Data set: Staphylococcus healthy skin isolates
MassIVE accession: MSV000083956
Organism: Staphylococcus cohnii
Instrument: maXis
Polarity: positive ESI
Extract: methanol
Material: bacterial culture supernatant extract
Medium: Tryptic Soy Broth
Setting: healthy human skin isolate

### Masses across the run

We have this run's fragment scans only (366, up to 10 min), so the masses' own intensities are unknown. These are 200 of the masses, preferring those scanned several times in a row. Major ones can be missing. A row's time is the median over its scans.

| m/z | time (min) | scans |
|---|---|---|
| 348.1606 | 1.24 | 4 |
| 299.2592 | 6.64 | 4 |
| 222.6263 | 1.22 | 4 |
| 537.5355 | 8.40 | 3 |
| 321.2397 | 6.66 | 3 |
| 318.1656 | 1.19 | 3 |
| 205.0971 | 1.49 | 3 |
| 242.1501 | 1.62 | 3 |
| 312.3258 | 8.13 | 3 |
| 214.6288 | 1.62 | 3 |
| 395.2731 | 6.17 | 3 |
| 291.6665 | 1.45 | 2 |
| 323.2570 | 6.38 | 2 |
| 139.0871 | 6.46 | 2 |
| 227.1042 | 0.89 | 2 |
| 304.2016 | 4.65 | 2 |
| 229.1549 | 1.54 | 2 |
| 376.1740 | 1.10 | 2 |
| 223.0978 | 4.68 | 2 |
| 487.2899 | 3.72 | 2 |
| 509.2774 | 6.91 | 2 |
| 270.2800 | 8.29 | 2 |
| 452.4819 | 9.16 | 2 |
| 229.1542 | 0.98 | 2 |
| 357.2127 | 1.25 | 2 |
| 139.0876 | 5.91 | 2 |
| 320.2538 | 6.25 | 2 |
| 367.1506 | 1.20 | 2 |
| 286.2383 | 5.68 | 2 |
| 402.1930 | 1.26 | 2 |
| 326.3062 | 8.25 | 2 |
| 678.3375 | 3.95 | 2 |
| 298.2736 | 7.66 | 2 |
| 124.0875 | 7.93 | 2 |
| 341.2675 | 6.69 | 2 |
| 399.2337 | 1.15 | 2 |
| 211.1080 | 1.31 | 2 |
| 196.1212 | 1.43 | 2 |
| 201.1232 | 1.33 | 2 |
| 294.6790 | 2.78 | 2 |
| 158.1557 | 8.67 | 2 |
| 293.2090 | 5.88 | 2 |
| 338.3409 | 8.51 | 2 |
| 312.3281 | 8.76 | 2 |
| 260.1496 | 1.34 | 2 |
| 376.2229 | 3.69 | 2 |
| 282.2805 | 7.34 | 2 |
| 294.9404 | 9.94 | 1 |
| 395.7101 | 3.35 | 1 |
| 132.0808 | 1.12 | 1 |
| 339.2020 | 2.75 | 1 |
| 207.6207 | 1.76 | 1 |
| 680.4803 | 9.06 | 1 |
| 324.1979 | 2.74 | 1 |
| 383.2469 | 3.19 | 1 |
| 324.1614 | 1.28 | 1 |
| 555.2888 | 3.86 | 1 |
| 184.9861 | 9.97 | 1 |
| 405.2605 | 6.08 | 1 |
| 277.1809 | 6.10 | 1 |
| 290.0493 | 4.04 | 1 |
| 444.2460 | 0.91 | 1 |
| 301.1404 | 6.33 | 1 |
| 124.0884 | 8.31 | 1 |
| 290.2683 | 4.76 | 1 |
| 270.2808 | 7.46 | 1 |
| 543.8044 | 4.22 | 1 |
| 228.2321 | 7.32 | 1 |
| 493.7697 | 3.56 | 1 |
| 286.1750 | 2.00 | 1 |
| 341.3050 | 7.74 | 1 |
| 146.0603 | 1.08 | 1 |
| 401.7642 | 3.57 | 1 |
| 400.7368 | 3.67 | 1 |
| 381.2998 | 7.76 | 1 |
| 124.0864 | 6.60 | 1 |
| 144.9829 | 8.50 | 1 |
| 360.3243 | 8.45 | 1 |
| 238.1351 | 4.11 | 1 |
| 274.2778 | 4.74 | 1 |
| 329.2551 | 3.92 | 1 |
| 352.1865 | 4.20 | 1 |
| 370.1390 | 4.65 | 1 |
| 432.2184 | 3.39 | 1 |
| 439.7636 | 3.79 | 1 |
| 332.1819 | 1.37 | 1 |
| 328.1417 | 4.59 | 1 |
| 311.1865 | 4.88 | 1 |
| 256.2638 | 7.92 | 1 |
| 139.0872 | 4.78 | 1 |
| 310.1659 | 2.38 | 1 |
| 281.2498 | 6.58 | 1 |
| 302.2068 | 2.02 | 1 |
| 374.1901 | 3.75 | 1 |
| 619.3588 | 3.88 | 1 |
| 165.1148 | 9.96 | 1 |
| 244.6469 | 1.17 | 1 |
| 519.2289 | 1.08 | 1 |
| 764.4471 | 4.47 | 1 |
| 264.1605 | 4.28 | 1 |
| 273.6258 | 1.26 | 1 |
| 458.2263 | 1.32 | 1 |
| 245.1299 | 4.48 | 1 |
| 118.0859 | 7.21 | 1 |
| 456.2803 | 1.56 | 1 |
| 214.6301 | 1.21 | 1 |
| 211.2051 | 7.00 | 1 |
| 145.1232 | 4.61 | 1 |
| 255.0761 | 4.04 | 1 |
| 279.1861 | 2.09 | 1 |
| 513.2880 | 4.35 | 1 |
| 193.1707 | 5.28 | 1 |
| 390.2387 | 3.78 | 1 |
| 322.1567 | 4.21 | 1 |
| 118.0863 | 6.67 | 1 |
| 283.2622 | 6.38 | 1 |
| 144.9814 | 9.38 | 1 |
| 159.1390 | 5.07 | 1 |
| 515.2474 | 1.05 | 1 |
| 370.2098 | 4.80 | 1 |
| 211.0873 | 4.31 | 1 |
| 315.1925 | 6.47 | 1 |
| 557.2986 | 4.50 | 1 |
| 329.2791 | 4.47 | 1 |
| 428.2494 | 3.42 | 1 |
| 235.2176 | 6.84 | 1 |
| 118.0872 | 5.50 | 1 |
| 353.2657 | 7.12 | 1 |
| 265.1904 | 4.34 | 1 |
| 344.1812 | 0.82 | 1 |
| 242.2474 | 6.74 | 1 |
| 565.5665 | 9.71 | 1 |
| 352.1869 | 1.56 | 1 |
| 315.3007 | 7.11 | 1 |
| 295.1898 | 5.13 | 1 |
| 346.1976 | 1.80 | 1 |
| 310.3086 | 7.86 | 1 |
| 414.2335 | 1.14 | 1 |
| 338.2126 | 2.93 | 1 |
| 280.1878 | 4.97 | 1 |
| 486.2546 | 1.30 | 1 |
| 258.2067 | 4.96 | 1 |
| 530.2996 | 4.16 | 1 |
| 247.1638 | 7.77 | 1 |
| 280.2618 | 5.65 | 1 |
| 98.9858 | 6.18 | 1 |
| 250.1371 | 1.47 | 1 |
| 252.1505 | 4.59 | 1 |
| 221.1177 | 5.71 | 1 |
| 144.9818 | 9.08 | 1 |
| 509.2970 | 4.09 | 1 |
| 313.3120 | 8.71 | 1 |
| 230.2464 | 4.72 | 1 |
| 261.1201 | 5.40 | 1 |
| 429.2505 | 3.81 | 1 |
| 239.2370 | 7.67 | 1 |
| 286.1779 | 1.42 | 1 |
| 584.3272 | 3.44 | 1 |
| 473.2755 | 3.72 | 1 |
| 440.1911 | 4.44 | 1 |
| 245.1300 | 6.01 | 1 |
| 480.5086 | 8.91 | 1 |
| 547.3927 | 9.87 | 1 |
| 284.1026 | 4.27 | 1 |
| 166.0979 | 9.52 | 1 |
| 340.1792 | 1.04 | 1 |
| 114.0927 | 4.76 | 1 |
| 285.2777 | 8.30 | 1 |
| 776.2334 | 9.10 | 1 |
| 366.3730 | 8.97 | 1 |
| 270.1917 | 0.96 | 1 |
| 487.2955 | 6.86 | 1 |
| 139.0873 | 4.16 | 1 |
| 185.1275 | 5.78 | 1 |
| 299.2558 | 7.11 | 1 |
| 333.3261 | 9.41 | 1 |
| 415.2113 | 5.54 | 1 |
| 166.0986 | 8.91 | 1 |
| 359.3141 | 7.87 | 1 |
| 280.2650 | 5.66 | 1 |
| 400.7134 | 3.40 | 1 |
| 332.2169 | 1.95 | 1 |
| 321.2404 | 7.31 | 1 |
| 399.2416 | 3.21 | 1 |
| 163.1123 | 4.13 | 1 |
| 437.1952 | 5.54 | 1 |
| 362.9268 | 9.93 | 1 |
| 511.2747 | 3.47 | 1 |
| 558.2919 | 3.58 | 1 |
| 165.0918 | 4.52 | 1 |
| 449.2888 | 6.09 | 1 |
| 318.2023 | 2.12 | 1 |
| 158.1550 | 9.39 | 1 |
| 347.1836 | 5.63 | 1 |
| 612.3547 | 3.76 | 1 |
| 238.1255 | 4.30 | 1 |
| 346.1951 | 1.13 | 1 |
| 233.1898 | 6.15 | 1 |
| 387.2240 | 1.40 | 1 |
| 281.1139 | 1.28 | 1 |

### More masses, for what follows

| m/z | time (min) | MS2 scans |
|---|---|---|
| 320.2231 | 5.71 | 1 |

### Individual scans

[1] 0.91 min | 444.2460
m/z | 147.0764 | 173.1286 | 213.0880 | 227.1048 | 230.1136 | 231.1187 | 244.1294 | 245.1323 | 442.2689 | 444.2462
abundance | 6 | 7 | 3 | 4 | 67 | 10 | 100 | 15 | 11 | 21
C19H34N5O7+; most likely C19H33N5O7 as [M+H]+. No structure assigned.
Peak formulas, by exact mass:
- 444.2462 = C19H34N5O7+ precursor
- 244.1294 = C10H18N3O4+
- 230.1136 = C9H16N3O4+
- 173.1286 = C8H17N2O2+
- 147.0764 = C5H11N2O3+
Possible structures for C19H33N5O7 [M+H]+ (probability):
- CCC(C)C(NC(=O)C(N)CO)C(=O)N1CCCC1C(=O)NC(CCC(N)=O)C(=O)O (in silico) 9%
- CC(C)CC(NC(=O)C(N)CO)C(=O)N1CCCC1C(=O)NC(CCC(N)=O)C(=O)O (in silico) 6%
- not listed 85%

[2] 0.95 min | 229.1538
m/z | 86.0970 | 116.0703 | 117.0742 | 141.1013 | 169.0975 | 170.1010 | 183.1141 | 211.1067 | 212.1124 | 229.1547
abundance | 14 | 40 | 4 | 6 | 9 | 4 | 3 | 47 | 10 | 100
C11H21N2O3+; most likely C11H20N2O3 as [M+H]+. No structure assigned.
Peak formulas, by exact mass:
- 229.1547 = C11H21N2O3+ precursor
- 183.1141 = C9H15N2O2+ (C2H6O lost)
- 169.0975 = C8H13N2O2+ (C3H8O lost)
- 141.1013 = C7H13N2O+ (C4H8O2 lost)
- 116.0703 = C5H10NO2+
- 86.0970 = C5H12N+

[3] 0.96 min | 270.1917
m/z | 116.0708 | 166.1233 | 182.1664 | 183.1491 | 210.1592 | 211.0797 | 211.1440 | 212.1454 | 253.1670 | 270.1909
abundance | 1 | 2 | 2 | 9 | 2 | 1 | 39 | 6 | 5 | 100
Tentatively cyclo(L-Leu-Arg), CC(C)CC1NC(=O)C(CCCNC(=N)N)NC1=O or a related isomer (C12H23N5O2, [M+H]+). Likely class: Carboxylic acids and derivatives.
Peak formulas, by exact mass:
- 270.1909 = C12H24N5O2+ precursor
- 253.1670 = C12H21N4O2+ (NH3 lost)
- 211.1440 = C11H19N2O2+ (CH5N3 lost)
- 183.1491 = C10H19N2O+ (C2H5N3O lost)
- 182.1664 = C10H20N3+ (C2H4N2O2 lost)
- 166.1233 = C10H16NO+
Possible structures for C12H23N5O2 [M+H]+ (probability):
- cyclo(L-Leu-Arg), CC(C)CC1NC(=O)C(CCCNC(=N)N)NC1=O 36%
- CCC(C)C1NC(=O)C(CCCNC(=N)N)NC1=O (in silico) 8%
- not listed 56%

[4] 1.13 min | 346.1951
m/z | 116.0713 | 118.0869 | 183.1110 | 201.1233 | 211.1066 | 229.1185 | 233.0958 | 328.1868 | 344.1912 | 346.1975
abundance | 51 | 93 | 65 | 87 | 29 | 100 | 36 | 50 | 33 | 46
Tentatively Glu-Val-Val, CC(C)C(NC(=O)C(NC(=O)C(N)CCC(=O)O)C(C)C)C(=O)O or a related isomer (C15H27N3O6, [M+H]+).
Peak formulas, by exact mass:
- 346.1975 = C15H28N3O6+ precursor
- 328.1868 = C15H26N3O5+ (H2O lost)
- 229.1185 = C10H17N2O4+
- 211.1066 = C10H15N2O3+
- 201.1233 = C9H17N2O3+
- 183.1110 = C9H15N2O2+
- 118.0869 = C5H12NO2+
- 116.0713 = C5H10NO2+
Possible structures for C15H27N3O6 [M+H]+ (probability):
- Glu-Val-Val, CC(C)C(NC(=O)C(NC(=O)C(N)CCC(=O)O)C(C)C)C(=O)O 36%
- not listed 64%

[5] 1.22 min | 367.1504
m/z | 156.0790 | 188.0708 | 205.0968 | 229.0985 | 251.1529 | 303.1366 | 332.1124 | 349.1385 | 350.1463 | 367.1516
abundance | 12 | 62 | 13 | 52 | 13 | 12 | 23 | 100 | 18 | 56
C17H23N2O7+; most likely C17H22N2O7 as [M+H]+. No structure assigned.
Peak formulas, by exact mass:
- 367.1516 = C17H23N2O7+ precursor
- 349.1385 = C17H21N2O6+ (H2O lost)
- 332.1124 = C17H18NO6+ (H2O + NH3 lost)
- 303.1366 = C16H19N2O4+ (CH2O2 + H2O lost)
- 229.0985 = C13H13N2O2+
- 205.0968 = C11H13N2O2+
- 188.0708 = C11H10NO2+
- 156.0790 = C11H10N+

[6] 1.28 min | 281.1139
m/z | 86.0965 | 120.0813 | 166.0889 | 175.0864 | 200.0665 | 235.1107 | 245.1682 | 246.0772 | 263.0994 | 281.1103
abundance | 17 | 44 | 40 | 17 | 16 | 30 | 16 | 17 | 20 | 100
Tentatively Asp-Phe, NC(CC(=O)O)C(=O)NC(Cc1ccccc1)C(=O)O or a related isomer (C13H16N2O5, [M+H]+).

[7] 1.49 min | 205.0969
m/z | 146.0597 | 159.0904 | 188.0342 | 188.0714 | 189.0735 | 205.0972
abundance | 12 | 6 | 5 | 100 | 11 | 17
Neutral formula C11H12N2O2 ([M+H]+); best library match Tryptophan, SMILES NC(Cc1c[nH]c2ccccc12)C(=O)O. Alternative with the same formula: O=C(O)CNCc1c[nH]c2ccccc12. (Organoheterocyclic compounds > Indoles and derivatives).
Peak formulas, by exact mass:
- 205.0972 = C11H13N2O2+ precursor
- 188.0714 = C11H10NO2+ (NH3 lost)
- 159.0904 = C10H11N2+ (CH2O2 lost)
- 146.0597 = C9H8NO+ (C2H5NO lost)

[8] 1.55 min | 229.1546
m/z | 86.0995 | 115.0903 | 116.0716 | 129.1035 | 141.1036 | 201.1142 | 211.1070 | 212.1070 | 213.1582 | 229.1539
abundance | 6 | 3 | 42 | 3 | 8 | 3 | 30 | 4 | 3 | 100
C11H21N2O3+; most likely C11H20N2O3 as [M+H]+. No structure assigned. Likely class: Carboxylic acids and derivatives.
Peak formulas, by exact mass:
- 229.1539 = C11H21N2O3+ precursor
- 141.1036 = C7H13N2O+ (C4H8O2 lost)
- 129.1035 = C6H13N2O+
- 116.0716 = C5H10NO2+

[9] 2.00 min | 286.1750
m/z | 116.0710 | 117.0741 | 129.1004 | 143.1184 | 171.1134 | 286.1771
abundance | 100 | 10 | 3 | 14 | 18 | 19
C13H24N3O4+; most likely C13H23N3O4 as [M+H]+. No structure assigned.
Peak formulas, by exact mass:
- 286.1771 = C13H24N3O4+ precursor
- 171.1134 = C8H15N2O2+
- 143.1184 = C7H15N2O+
- 116.0710 = C5H10NO2+
Possible structures for C13H23N3O4 [M+H]+ (probability):
- Ala-Val-Pro, CC(N)C(=O)NC(C(=O)N1CCCC1C(=O)O)C(C)C 5%
- CC(C)CC(N)C(=O)NCC(=O)N1CCCC1C(=O)O 5%
- Gly-Leu-Pro, CC(C)CC(NC(=O)CN)C(=O)N1CCCC1C(=O)O 4%
- not listed 86%

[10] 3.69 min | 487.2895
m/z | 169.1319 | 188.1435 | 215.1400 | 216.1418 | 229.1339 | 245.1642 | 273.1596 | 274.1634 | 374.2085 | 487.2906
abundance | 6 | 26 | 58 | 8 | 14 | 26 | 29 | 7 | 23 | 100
C26H39N4O5+; most likely C26H38N4O5 as [M+H]+. No structure assigned.
Peak formulas, by exact mass:
- 487.2906 = C26H39N4O5+ precursor
- 273.1596 = C16H21N2O2+
- 245.1642 = C15H21N2O+
- 229.1339 = C14H17N2O+
- 215.1400 = C10H19N2O3+
- 188.1435 = C13H18N+
- 169.1319 = C9H17N2O+

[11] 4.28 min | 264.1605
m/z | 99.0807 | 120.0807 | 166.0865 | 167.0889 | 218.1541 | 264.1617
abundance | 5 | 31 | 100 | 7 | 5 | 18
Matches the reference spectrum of Phe-C6:0. Formula C15H21NO3, ion [M+H]+, structure CCCCCC(=O)NC(Cc1ccccc1)C(=O)O.
Peak formulas, by exact mass:
- 264.1617 = C15H22NO3+ precursor
- 218.1541 = C14H20NO+ (CH2O2 lost)
- 166.0865 = C9H12NO2+ (*NC(Cc1ccccc1)C(=O)O)
- 120.0807 = C8H10N+ phenylalanine immonium
- 99.0807 = C6H11O+ (*C(=O)CCCCC)

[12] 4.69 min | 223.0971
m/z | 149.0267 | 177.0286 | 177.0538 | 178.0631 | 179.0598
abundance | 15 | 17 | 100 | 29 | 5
Diethyl phthalate, CCOC(=O)c1ccccc1C(=O)OCC; C12H14O4, [M+H]+. No standard was run.
Peak formulas, by exact mass:
- 177.0538 = C10H9O3+ (C2H6O lost)
Possible structures for C12H14O4 [M+H]+ (probability):
- Diethyl phthalate, CCOC(=O)c1ccccc1C(=O)OCC 93%
- not listed 7%

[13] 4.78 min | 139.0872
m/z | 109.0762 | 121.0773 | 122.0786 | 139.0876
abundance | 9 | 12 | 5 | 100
C7H11N2O+; most likely C7H10N2O as [M+H]+. No structure assigned.
Peak formulas, by exact mass:
- 139.0876 = C7H11N2O+ precursor
- 121.0773 = C7H9N2+ (H2O lost)
- 109.0762 = C6H9N2+ (CH2O lost)

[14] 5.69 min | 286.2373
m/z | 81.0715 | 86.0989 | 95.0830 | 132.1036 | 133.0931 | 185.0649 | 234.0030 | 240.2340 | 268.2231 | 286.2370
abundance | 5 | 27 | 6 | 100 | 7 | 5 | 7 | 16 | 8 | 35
C16H32NO3+; most likely C16H31NO3 as [M+H]+. No structure assigned. A better scan would help confirm this.
Peak formulas, by exact mass:
- 286.2370 = C16H32NO3+ precursor
- 240.2340 = C15H30NO+ (CH2O2 lost)
- 132.1036 = C6H14NO2+
- 81.0715 = C6H9+
Possible structures for C16H31NO3 [M+H]+ (probability):
- Leu-C10:0, CCCCCCCCCC(=O)NC(CC(C)C)C(=O)O 23%
- 2-(decanoylamino)-3-methylpentanoic acid, CCCCCCCCCC(=O)NC(C(=O)O)C(C)CC (in silico) 3%
- not listed 74%

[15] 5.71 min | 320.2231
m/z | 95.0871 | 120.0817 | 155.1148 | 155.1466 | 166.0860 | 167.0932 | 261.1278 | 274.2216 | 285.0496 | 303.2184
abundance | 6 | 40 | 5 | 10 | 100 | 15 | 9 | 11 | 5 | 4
Level 3: C19H29NO3 | [M+H]+ | Phe-C10:0 or isomer | CCCCCCCCCC(=O)NC(Cc1ccccc1)C(=O)O.
Peak formulas, by exact mass:
- 166.0860 = C9H12NO2+
- 120.0817 = C8H10N+
- 95.0871 = C7H11+

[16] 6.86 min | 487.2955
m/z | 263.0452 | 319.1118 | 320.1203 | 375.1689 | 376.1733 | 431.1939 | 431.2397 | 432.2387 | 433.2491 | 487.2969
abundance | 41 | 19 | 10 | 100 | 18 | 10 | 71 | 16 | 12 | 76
Tentatively CC(C)(C)c1cc2c(c(C(C)(C)C)c1)OP(=O)(O)Oc1c(cc(C(C)(C)C)cc1C(C)(C)C)C2 (C29H43O4P, [M+H]+).
Peak formulas, by exact mass:
- 487.2969 = C29H44O4P+ precursor
- 433.2491 = C25H38O4P+ (C4H6 lost)
- 375.1689 = C21H28O4P+
- 319.1118 = C17H20O4P+
- 263.0452 = C13H12O4P+
Possible structures for C29H43O4P [M+H]+ (probability):
- CC(C)(C)c1cc2c(c(C(C)(C)C)c1)OP(=O)(O)Oc1c(cc(C(C)(C)C)cc1C(C)(C)C)C2 54%
- COP1(=O)Oc2c(cc(C(C)(C)C)cc2C(C)(C)C)-c2cc(C(C)(C)C)cc(C(C)(C)C)c2O1 3%
- CC(C)(C)c1cc(C(C)(C)C)c2cc1Cc1cc(c(C(C)(C)C)cc1C(C)(C)C)OP(=O)(O)O2 3%
- not listed 40%

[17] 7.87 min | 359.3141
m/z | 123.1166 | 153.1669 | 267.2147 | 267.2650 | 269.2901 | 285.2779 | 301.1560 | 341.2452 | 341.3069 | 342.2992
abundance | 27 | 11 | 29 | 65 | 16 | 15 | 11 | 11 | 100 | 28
A weak lead: MG 18:0, C21H42O4, [M+H]+. A better scan would help confirm this.
Peak formulas, by exact mass:
- 341.3069 = C21H41O3+ (H2O lost)
- 285.2779 = C18H37O2+ (C3H6O2 lost)
- 267.2650 = C18H35O+ (C3H8O3 lost)
- 123.1166 = C9H15+

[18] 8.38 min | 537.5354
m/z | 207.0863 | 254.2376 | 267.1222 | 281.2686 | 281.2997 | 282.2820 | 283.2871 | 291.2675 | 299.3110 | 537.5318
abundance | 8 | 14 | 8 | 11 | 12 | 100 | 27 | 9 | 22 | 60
Tentatively N-[2-(hexadecanoylamino)ethyl]hexadecanamide, CCCCCCCCCCCCCCCC(=O)NCCNC(=O)CCCCCCCCCCCCCCC or a related isomer (C34H68N2O2, [M+H]+). Likely class: Fatty Acyls.
Peak formulas, by exact mass:
- 537.5318 = C34H69N2O2+ precursor
- 291.2675 = C20H35O+
- 282.2820 = C18H36NO+

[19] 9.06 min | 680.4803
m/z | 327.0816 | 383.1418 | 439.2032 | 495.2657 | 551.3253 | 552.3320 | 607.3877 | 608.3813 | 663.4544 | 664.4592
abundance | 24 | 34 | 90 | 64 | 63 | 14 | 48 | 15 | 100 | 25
[M+NH4]+ of C42H63O4P, probably Tris(2,4-di-tert-butylphenyl)phosphate, CC(C)(C)c1ccc(OP(=O)(Oc2ccc(C(C)(C)C)cc2C(C)(C)C)Oc2ccc(C(C)(C)C)cc2C(C)(C)C)c(C(C)(C)C)c1. Likely class: Organic phosphoric acids and derivatives.
Peak formulas, by exact mass:
- 663.4544 = C42H64O4P+ (NH3 lost)
- 608.3813 = C37H55NO4P+ (C5H12 lost)
- 607.3877 = C38H56O4P+ (C4H11N lost)
- 551.3253 = C34H48O4P+
- 495.2657 = C30H40O4P+
- 439.2032 = C26H32O4P+
- 383.1418 = C22H24O4P+
Possible structures for C42H63O4P [M+NH4]+ (probability):
- Tris(2,4-di-tert-butylphenyl)phosphate, CC(C)(C)c1ccc(OP(=O)(Oc2ccc(C(C)(C)C)cc2C(C)(C)C)Oc2ccc(C(C)(C)C)cc2C(C)(C)C)c(C(C)(C)C)c1 75%
- not listed 25%

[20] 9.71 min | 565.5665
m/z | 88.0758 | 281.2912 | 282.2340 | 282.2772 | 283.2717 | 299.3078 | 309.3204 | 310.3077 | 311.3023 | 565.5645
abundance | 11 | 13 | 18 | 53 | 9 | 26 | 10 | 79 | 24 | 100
Tentatively N-[2-(hexadecanoylamino)ethyl]octadecanamide, CCCCCCCCCCCCCCCCCC(=O)NCCNC(=O)CCCCCCCCCCCCCCC or a related isomer (C36H72N2O2, [M+H]+). A better scan would help confirm this.
Peak formulas, by exact mass:
- 565.5645 = C36H73N2O2+ precursor
- 311.3023 = C19H39N2O+
- 310.3077 = C20H40NO+
- 299.3078 = C18H39N2O+
- 283.2717 = C17H35N2O+
- 282.2772 = C18H36NO+
- 88.0758 = C4H10NO+

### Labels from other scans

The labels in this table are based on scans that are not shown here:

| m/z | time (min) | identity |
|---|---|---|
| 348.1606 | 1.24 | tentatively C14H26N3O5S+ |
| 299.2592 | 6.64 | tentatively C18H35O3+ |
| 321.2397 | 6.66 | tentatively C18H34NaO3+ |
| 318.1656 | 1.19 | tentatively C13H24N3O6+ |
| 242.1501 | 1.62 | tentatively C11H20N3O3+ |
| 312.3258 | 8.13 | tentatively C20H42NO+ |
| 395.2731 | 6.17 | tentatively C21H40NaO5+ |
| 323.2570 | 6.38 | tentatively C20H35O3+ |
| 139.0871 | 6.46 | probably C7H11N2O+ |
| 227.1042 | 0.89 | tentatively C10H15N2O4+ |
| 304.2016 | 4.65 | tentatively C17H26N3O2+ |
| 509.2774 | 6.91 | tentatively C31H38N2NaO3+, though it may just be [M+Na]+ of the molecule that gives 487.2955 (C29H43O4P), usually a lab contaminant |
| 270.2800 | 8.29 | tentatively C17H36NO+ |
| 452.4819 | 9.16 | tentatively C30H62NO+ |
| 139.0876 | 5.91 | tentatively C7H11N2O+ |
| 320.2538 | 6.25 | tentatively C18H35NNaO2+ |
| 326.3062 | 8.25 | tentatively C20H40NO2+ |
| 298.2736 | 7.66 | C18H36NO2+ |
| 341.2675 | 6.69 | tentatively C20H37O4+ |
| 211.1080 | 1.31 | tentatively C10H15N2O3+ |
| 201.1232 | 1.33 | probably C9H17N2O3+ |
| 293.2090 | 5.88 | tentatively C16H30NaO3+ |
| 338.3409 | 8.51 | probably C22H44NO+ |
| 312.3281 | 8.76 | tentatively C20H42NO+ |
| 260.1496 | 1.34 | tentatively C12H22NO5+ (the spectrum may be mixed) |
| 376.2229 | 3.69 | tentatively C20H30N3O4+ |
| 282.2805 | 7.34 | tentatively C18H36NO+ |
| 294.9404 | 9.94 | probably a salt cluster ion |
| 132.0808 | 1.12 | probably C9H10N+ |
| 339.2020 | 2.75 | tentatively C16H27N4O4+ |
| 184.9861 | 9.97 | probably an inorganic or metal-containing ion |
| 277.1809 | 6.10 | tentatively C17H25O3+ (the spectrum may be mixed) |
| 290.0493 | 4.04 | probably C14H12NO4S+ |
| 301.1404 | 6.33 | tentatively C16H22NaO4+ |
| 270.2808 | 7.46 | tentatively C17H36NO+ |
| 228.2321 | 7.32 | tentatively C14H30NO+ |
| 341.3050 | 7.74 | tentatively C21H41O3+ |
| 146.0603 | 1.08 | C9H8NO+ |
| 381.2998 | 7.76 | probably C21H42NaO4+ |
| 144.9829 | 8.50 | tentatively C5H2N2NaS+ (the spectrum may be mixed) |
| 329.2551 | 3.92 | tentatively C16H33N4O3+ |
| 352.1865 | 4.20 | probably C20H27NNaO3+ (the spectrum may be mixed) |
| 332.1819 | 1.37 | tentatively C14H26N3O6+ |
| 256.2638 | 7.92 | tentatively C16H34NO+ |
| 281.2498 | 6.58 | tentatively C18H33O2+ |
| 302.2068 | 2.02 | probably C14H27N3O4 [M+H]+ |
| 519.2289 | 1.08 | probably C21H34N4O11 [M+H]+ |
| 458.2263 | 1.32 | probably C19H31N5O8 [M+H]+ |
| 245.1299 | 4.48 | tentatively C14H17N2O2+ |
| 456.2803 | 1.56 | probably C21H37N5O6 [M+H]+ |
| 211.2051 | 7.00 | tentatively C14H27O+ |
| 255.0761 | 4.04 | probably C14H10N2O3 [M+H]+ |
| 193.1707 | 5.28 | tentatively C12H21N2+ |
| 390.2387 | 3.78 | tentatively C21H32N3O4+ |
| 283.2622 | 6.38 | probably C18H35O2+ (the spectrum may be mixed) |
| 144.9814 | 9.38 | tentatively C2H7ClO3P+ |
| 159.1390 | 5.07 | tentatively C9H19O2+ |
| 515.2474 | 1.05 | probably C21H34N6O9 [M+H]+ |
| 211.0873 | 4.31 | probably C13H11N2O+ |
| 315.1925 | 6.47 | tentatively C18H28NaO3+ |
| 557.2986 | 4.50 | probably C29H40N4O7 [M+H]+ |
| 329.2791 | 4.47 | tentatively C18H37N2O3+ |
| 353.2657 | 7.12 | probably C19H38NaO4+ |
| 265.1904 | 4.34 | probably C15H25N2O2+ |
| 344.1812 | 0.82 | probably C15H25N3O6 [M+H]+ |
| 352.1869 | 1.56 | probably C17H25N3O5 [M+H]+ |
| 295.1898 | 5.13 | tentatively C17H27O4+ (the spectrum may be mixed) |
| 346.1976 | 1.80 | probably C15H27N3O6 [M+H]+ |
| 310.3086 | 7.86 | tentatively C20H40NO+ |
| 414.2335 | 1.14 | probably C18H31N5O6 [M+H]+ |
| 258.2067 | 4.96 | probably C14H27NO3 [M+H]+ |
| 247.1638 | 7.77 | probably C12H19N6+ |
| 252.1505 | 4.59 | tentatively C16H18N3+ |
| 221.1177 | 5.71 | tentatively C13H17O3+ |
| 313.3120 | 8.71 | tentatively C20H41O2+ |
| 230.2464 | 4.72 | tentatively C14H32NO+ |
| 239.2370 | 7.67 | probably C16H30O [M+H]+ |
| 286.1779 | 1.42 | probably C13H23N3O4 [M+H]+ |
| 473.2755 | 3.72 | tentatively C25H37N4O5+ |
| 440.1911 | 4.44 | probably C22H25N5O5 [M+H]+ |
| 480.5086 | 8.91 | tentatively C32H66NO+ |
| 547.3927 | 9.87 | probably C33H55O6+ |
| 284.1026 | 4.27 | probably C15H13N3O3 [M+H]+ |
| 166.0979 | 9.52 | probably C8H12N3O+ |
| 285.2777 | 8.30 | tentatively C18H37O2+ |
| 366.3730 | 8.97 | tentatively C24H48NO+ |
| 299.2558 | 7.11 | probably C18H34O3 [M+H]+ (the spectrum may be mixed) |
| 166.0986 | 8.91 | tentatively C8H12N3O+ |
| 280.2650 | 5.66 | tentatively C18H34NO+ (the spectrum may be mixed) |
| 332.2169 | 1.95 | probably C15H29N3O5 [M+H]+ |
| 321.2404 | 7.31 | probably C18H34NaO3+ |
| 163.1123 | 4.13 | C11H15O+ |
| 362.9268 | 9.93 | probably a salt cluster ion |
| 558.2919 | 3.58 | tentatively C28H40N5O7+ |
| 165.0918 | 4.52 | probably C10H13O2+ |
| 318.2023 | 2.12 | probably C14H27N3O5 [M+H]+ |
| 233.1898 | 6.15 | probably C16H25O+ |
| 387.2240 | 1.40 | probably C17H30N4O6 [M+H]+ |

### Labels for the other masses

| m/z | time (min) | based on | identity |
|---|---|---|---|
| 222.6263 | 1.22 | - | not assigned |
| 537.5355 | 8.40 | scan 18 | tentatively N-[2-(hexadecanoylamino)ethyl]hexadecanamide or an isomer, C34H68N2O2 [M+H]+, usually a lab contaminant |
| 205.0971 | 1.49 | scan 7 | putatively Tryptophan or an isomer, C11H12N2O2 [M+H]+ |
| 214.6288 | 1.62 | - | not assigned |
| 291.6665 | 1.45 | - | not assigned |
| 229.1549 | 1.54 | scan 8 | probably C11H20N2O3 [M+H]+ |
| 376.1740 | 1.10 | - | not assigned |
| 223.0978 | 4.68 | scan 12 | Diethyl phthalate, C12H14O4 [M+H]+, usually a lab contaminant |
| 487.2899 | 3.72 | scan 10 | probably C26H38N4O5 [M+H]+ |
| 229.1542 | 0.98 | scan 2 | probably C11H20N2O3 [M+H]+ |
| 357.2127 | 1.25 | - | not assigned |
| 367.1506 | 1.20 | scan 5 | probably C17H22N2O7 [M+H]+ |
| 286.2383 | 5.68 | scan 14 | probably C16H31NO3 [M+H]+ |
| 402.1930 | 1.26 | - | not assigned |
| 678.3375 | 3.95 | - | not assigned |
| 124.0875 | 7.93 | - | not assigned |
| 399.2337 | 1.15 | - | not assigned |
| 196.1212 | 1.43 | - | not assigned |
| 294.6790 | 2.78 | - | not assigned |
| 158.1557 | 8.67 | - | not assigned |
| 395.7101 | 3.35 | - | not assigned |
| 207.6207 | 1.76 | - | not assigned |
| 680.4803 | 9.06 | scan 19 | likely Tris(2,4-di-tert-butylphenyl)phosphate, C42H63O4P [M+NH4]+, usually a lab contaminant |
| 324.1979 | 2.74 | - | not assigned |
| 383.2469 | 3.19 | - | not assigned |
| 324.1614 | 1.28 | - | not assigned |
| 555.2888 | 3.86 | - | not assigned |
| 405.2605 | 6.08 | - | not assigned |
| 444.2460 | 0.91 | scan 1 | probably C19H33N5O7 [M+H]+ |
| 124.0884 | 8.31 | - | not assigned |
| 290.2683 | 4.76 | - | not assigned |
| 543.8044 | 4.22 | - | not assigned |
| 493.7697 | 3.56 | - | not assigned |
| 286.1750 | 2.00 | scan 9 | probably C13H23N3O4 [M+H]+ |
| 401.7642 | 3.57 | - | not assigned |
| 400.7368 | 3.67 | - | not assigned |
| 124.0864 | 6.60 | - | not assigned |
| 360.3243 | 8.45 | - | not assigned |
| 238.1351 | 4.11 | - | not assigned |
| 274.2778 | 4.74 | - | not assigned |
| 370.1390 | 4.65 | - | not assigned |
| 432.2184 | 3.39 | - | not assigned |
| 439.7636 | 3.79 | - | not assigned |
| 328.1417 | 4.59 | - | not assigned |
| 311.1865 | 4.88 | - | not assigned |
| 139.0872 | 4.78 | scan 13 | probably C7H10N2O [M+H]+ |
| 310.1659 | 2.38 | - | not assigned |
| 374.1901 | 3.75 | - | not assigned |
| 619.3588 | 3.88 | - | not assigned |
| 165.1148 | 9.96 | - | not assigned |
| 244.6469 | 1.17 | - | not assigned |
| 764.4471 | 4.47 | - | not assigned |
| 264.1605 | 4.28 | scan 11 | putatively Phe-C6:0, C15H21NO3 [M+H]+ |
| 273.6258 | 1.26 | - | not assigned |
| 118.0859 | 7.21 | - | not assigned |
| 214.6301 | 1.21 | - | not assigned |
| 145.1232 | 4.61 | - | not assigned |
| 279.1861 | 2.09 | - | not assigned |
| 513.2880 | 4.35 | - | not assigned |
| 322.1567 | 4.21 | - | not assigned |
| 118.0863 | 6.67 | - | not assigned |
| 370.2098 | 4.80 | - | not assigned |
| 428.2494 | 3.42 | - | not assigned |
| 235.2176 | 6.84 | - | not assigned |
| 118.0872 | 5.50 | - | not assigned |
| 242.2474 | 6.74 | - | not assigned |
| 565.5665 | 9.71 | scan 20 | tentatively N-[2-(hexadecanoylamino)ethyl]octadecanamide or an isomer, C36H72N2O2 [M+H]+, usually a lab contaminant |
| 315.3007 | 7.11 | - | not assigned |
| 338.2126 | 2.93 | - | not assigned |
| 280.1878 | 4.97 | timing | probably [M+Na]+ of the molecule that gives 258.2067 (C14H27NO3) |
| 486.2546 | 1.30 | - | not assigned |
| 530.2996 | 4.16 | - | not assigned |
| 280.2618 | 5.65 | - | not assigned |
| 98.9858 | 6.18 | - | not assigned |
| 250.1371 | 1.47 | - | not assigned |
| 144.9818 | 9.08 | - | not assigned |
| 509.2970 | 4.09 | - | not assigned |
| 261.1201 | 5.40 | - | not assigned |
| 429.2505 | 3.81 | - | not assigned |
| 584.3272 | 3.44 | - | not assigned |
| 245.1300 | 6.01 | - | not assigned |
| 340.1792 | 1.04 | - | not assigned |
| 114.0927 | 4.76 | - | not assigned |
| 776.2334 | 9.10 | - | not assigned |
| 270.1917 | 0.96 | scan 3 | tentatively cyclo(L-Leu-Arg) or an isomer, C12H23N5O2 [M+H]+ |
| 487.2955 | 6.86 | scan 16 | tentatively CC(C)(C)c1cc2c(c(C(C)(C)C)c1)OP(=O)(O)Oc1c(cc(C(C)(C)C)cc1C(C)(C)C)C2, C29H43O4P [M+H]+, usually a lab contaminant |
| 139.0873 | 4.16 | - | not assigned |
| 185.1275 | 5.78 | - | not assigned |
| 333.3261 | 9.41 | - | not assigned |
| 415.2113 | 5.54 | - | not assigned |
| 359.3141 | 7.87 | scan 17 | tentatively MG 18:0, C21H42O4 [M+H]+ |
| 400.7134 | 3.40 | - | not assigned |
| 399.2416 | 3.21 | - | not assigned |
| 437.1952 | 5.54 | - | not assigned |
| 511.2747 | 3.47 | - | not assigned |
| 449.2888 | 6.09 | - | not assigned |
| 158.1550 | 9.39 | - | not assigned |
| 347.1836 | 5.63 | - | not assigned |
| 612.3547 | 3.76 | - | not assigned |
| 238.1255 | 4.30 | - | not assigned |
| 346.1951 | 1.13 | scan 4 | tentatively Glu-Val-Val or an isomer, C15H27N3O6 [M+H]+ |
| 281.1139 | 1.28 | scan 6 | tentatively Asp-Phe or an isomer, C13H16N2O5 [M+H]+ |
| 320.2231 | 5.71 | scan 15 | tentatively Phe-C10:0 or an isomer, C19H29NO3 [M+H]+ |

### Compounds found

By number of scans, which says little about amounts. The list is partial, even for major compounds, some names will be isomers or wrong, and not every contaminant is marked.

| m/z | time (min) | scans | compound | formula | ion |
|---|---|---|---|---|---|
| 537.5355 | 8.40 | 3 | tentatively N-[2-(hexadecanoylamino)ethyl]hexadecanamide or an isomer, usually a lab contaminant | C34H68N2O2 | [M+H]+ |
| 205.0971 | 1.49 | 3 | putatively Tryptophan or an isomer | C11H12N2O2 | [M+H]+ |
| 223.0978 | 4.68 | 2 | Diethyl phthalate, usually a lab contaminant | C12H14O4 | [M+H]+ |
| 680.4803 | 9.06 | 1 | likely Tris(2,4-di-tert-butylphenyl)phosphate, usually a lab contaminant | C42H63O4P | [M+NH4]+ |
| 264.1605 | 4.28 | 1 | putatively Phe-C6:0 | C15H21NO3 | [M+H]+ |
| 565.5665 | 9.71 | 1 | tentatively N-[2-(hexadecanoylamino)ethyl]octadecanamide or an isomer, usually a lab contaminant | C36H72N2O2 | [M+H]+ |
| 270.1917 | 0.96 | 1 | tentatively cyclo(L-Leu-Arg) or an isomer | C12H23N5O2 | [M+H]+ |
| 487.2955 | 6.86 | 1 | tentatively CC(C)(C)c1cc2c(c(C(C)(C)C)c1)OP(=O)(O)Oc1c(cc(C(C)(C)C)cc1C(C)(C)C)C2, usually a lab contaminant | C29H43O4P | [M+H]+ |
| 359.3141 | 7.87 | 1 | tentatively MG 18:0 | C21H42O4 | [M+H]+ |
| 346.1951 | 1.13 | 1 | tentatively Glu-Val-Val or an isomer | C15H27N3O6 | [M+H]+ |
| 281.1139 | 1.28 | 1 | tentatively Asp-Phe or an isomer | C13H16N2O5 | [M+H]+ |
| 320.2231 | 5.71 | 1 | tentatively Phe-C10:0 or an isomer | C19H29NO3 | [M+H]+ |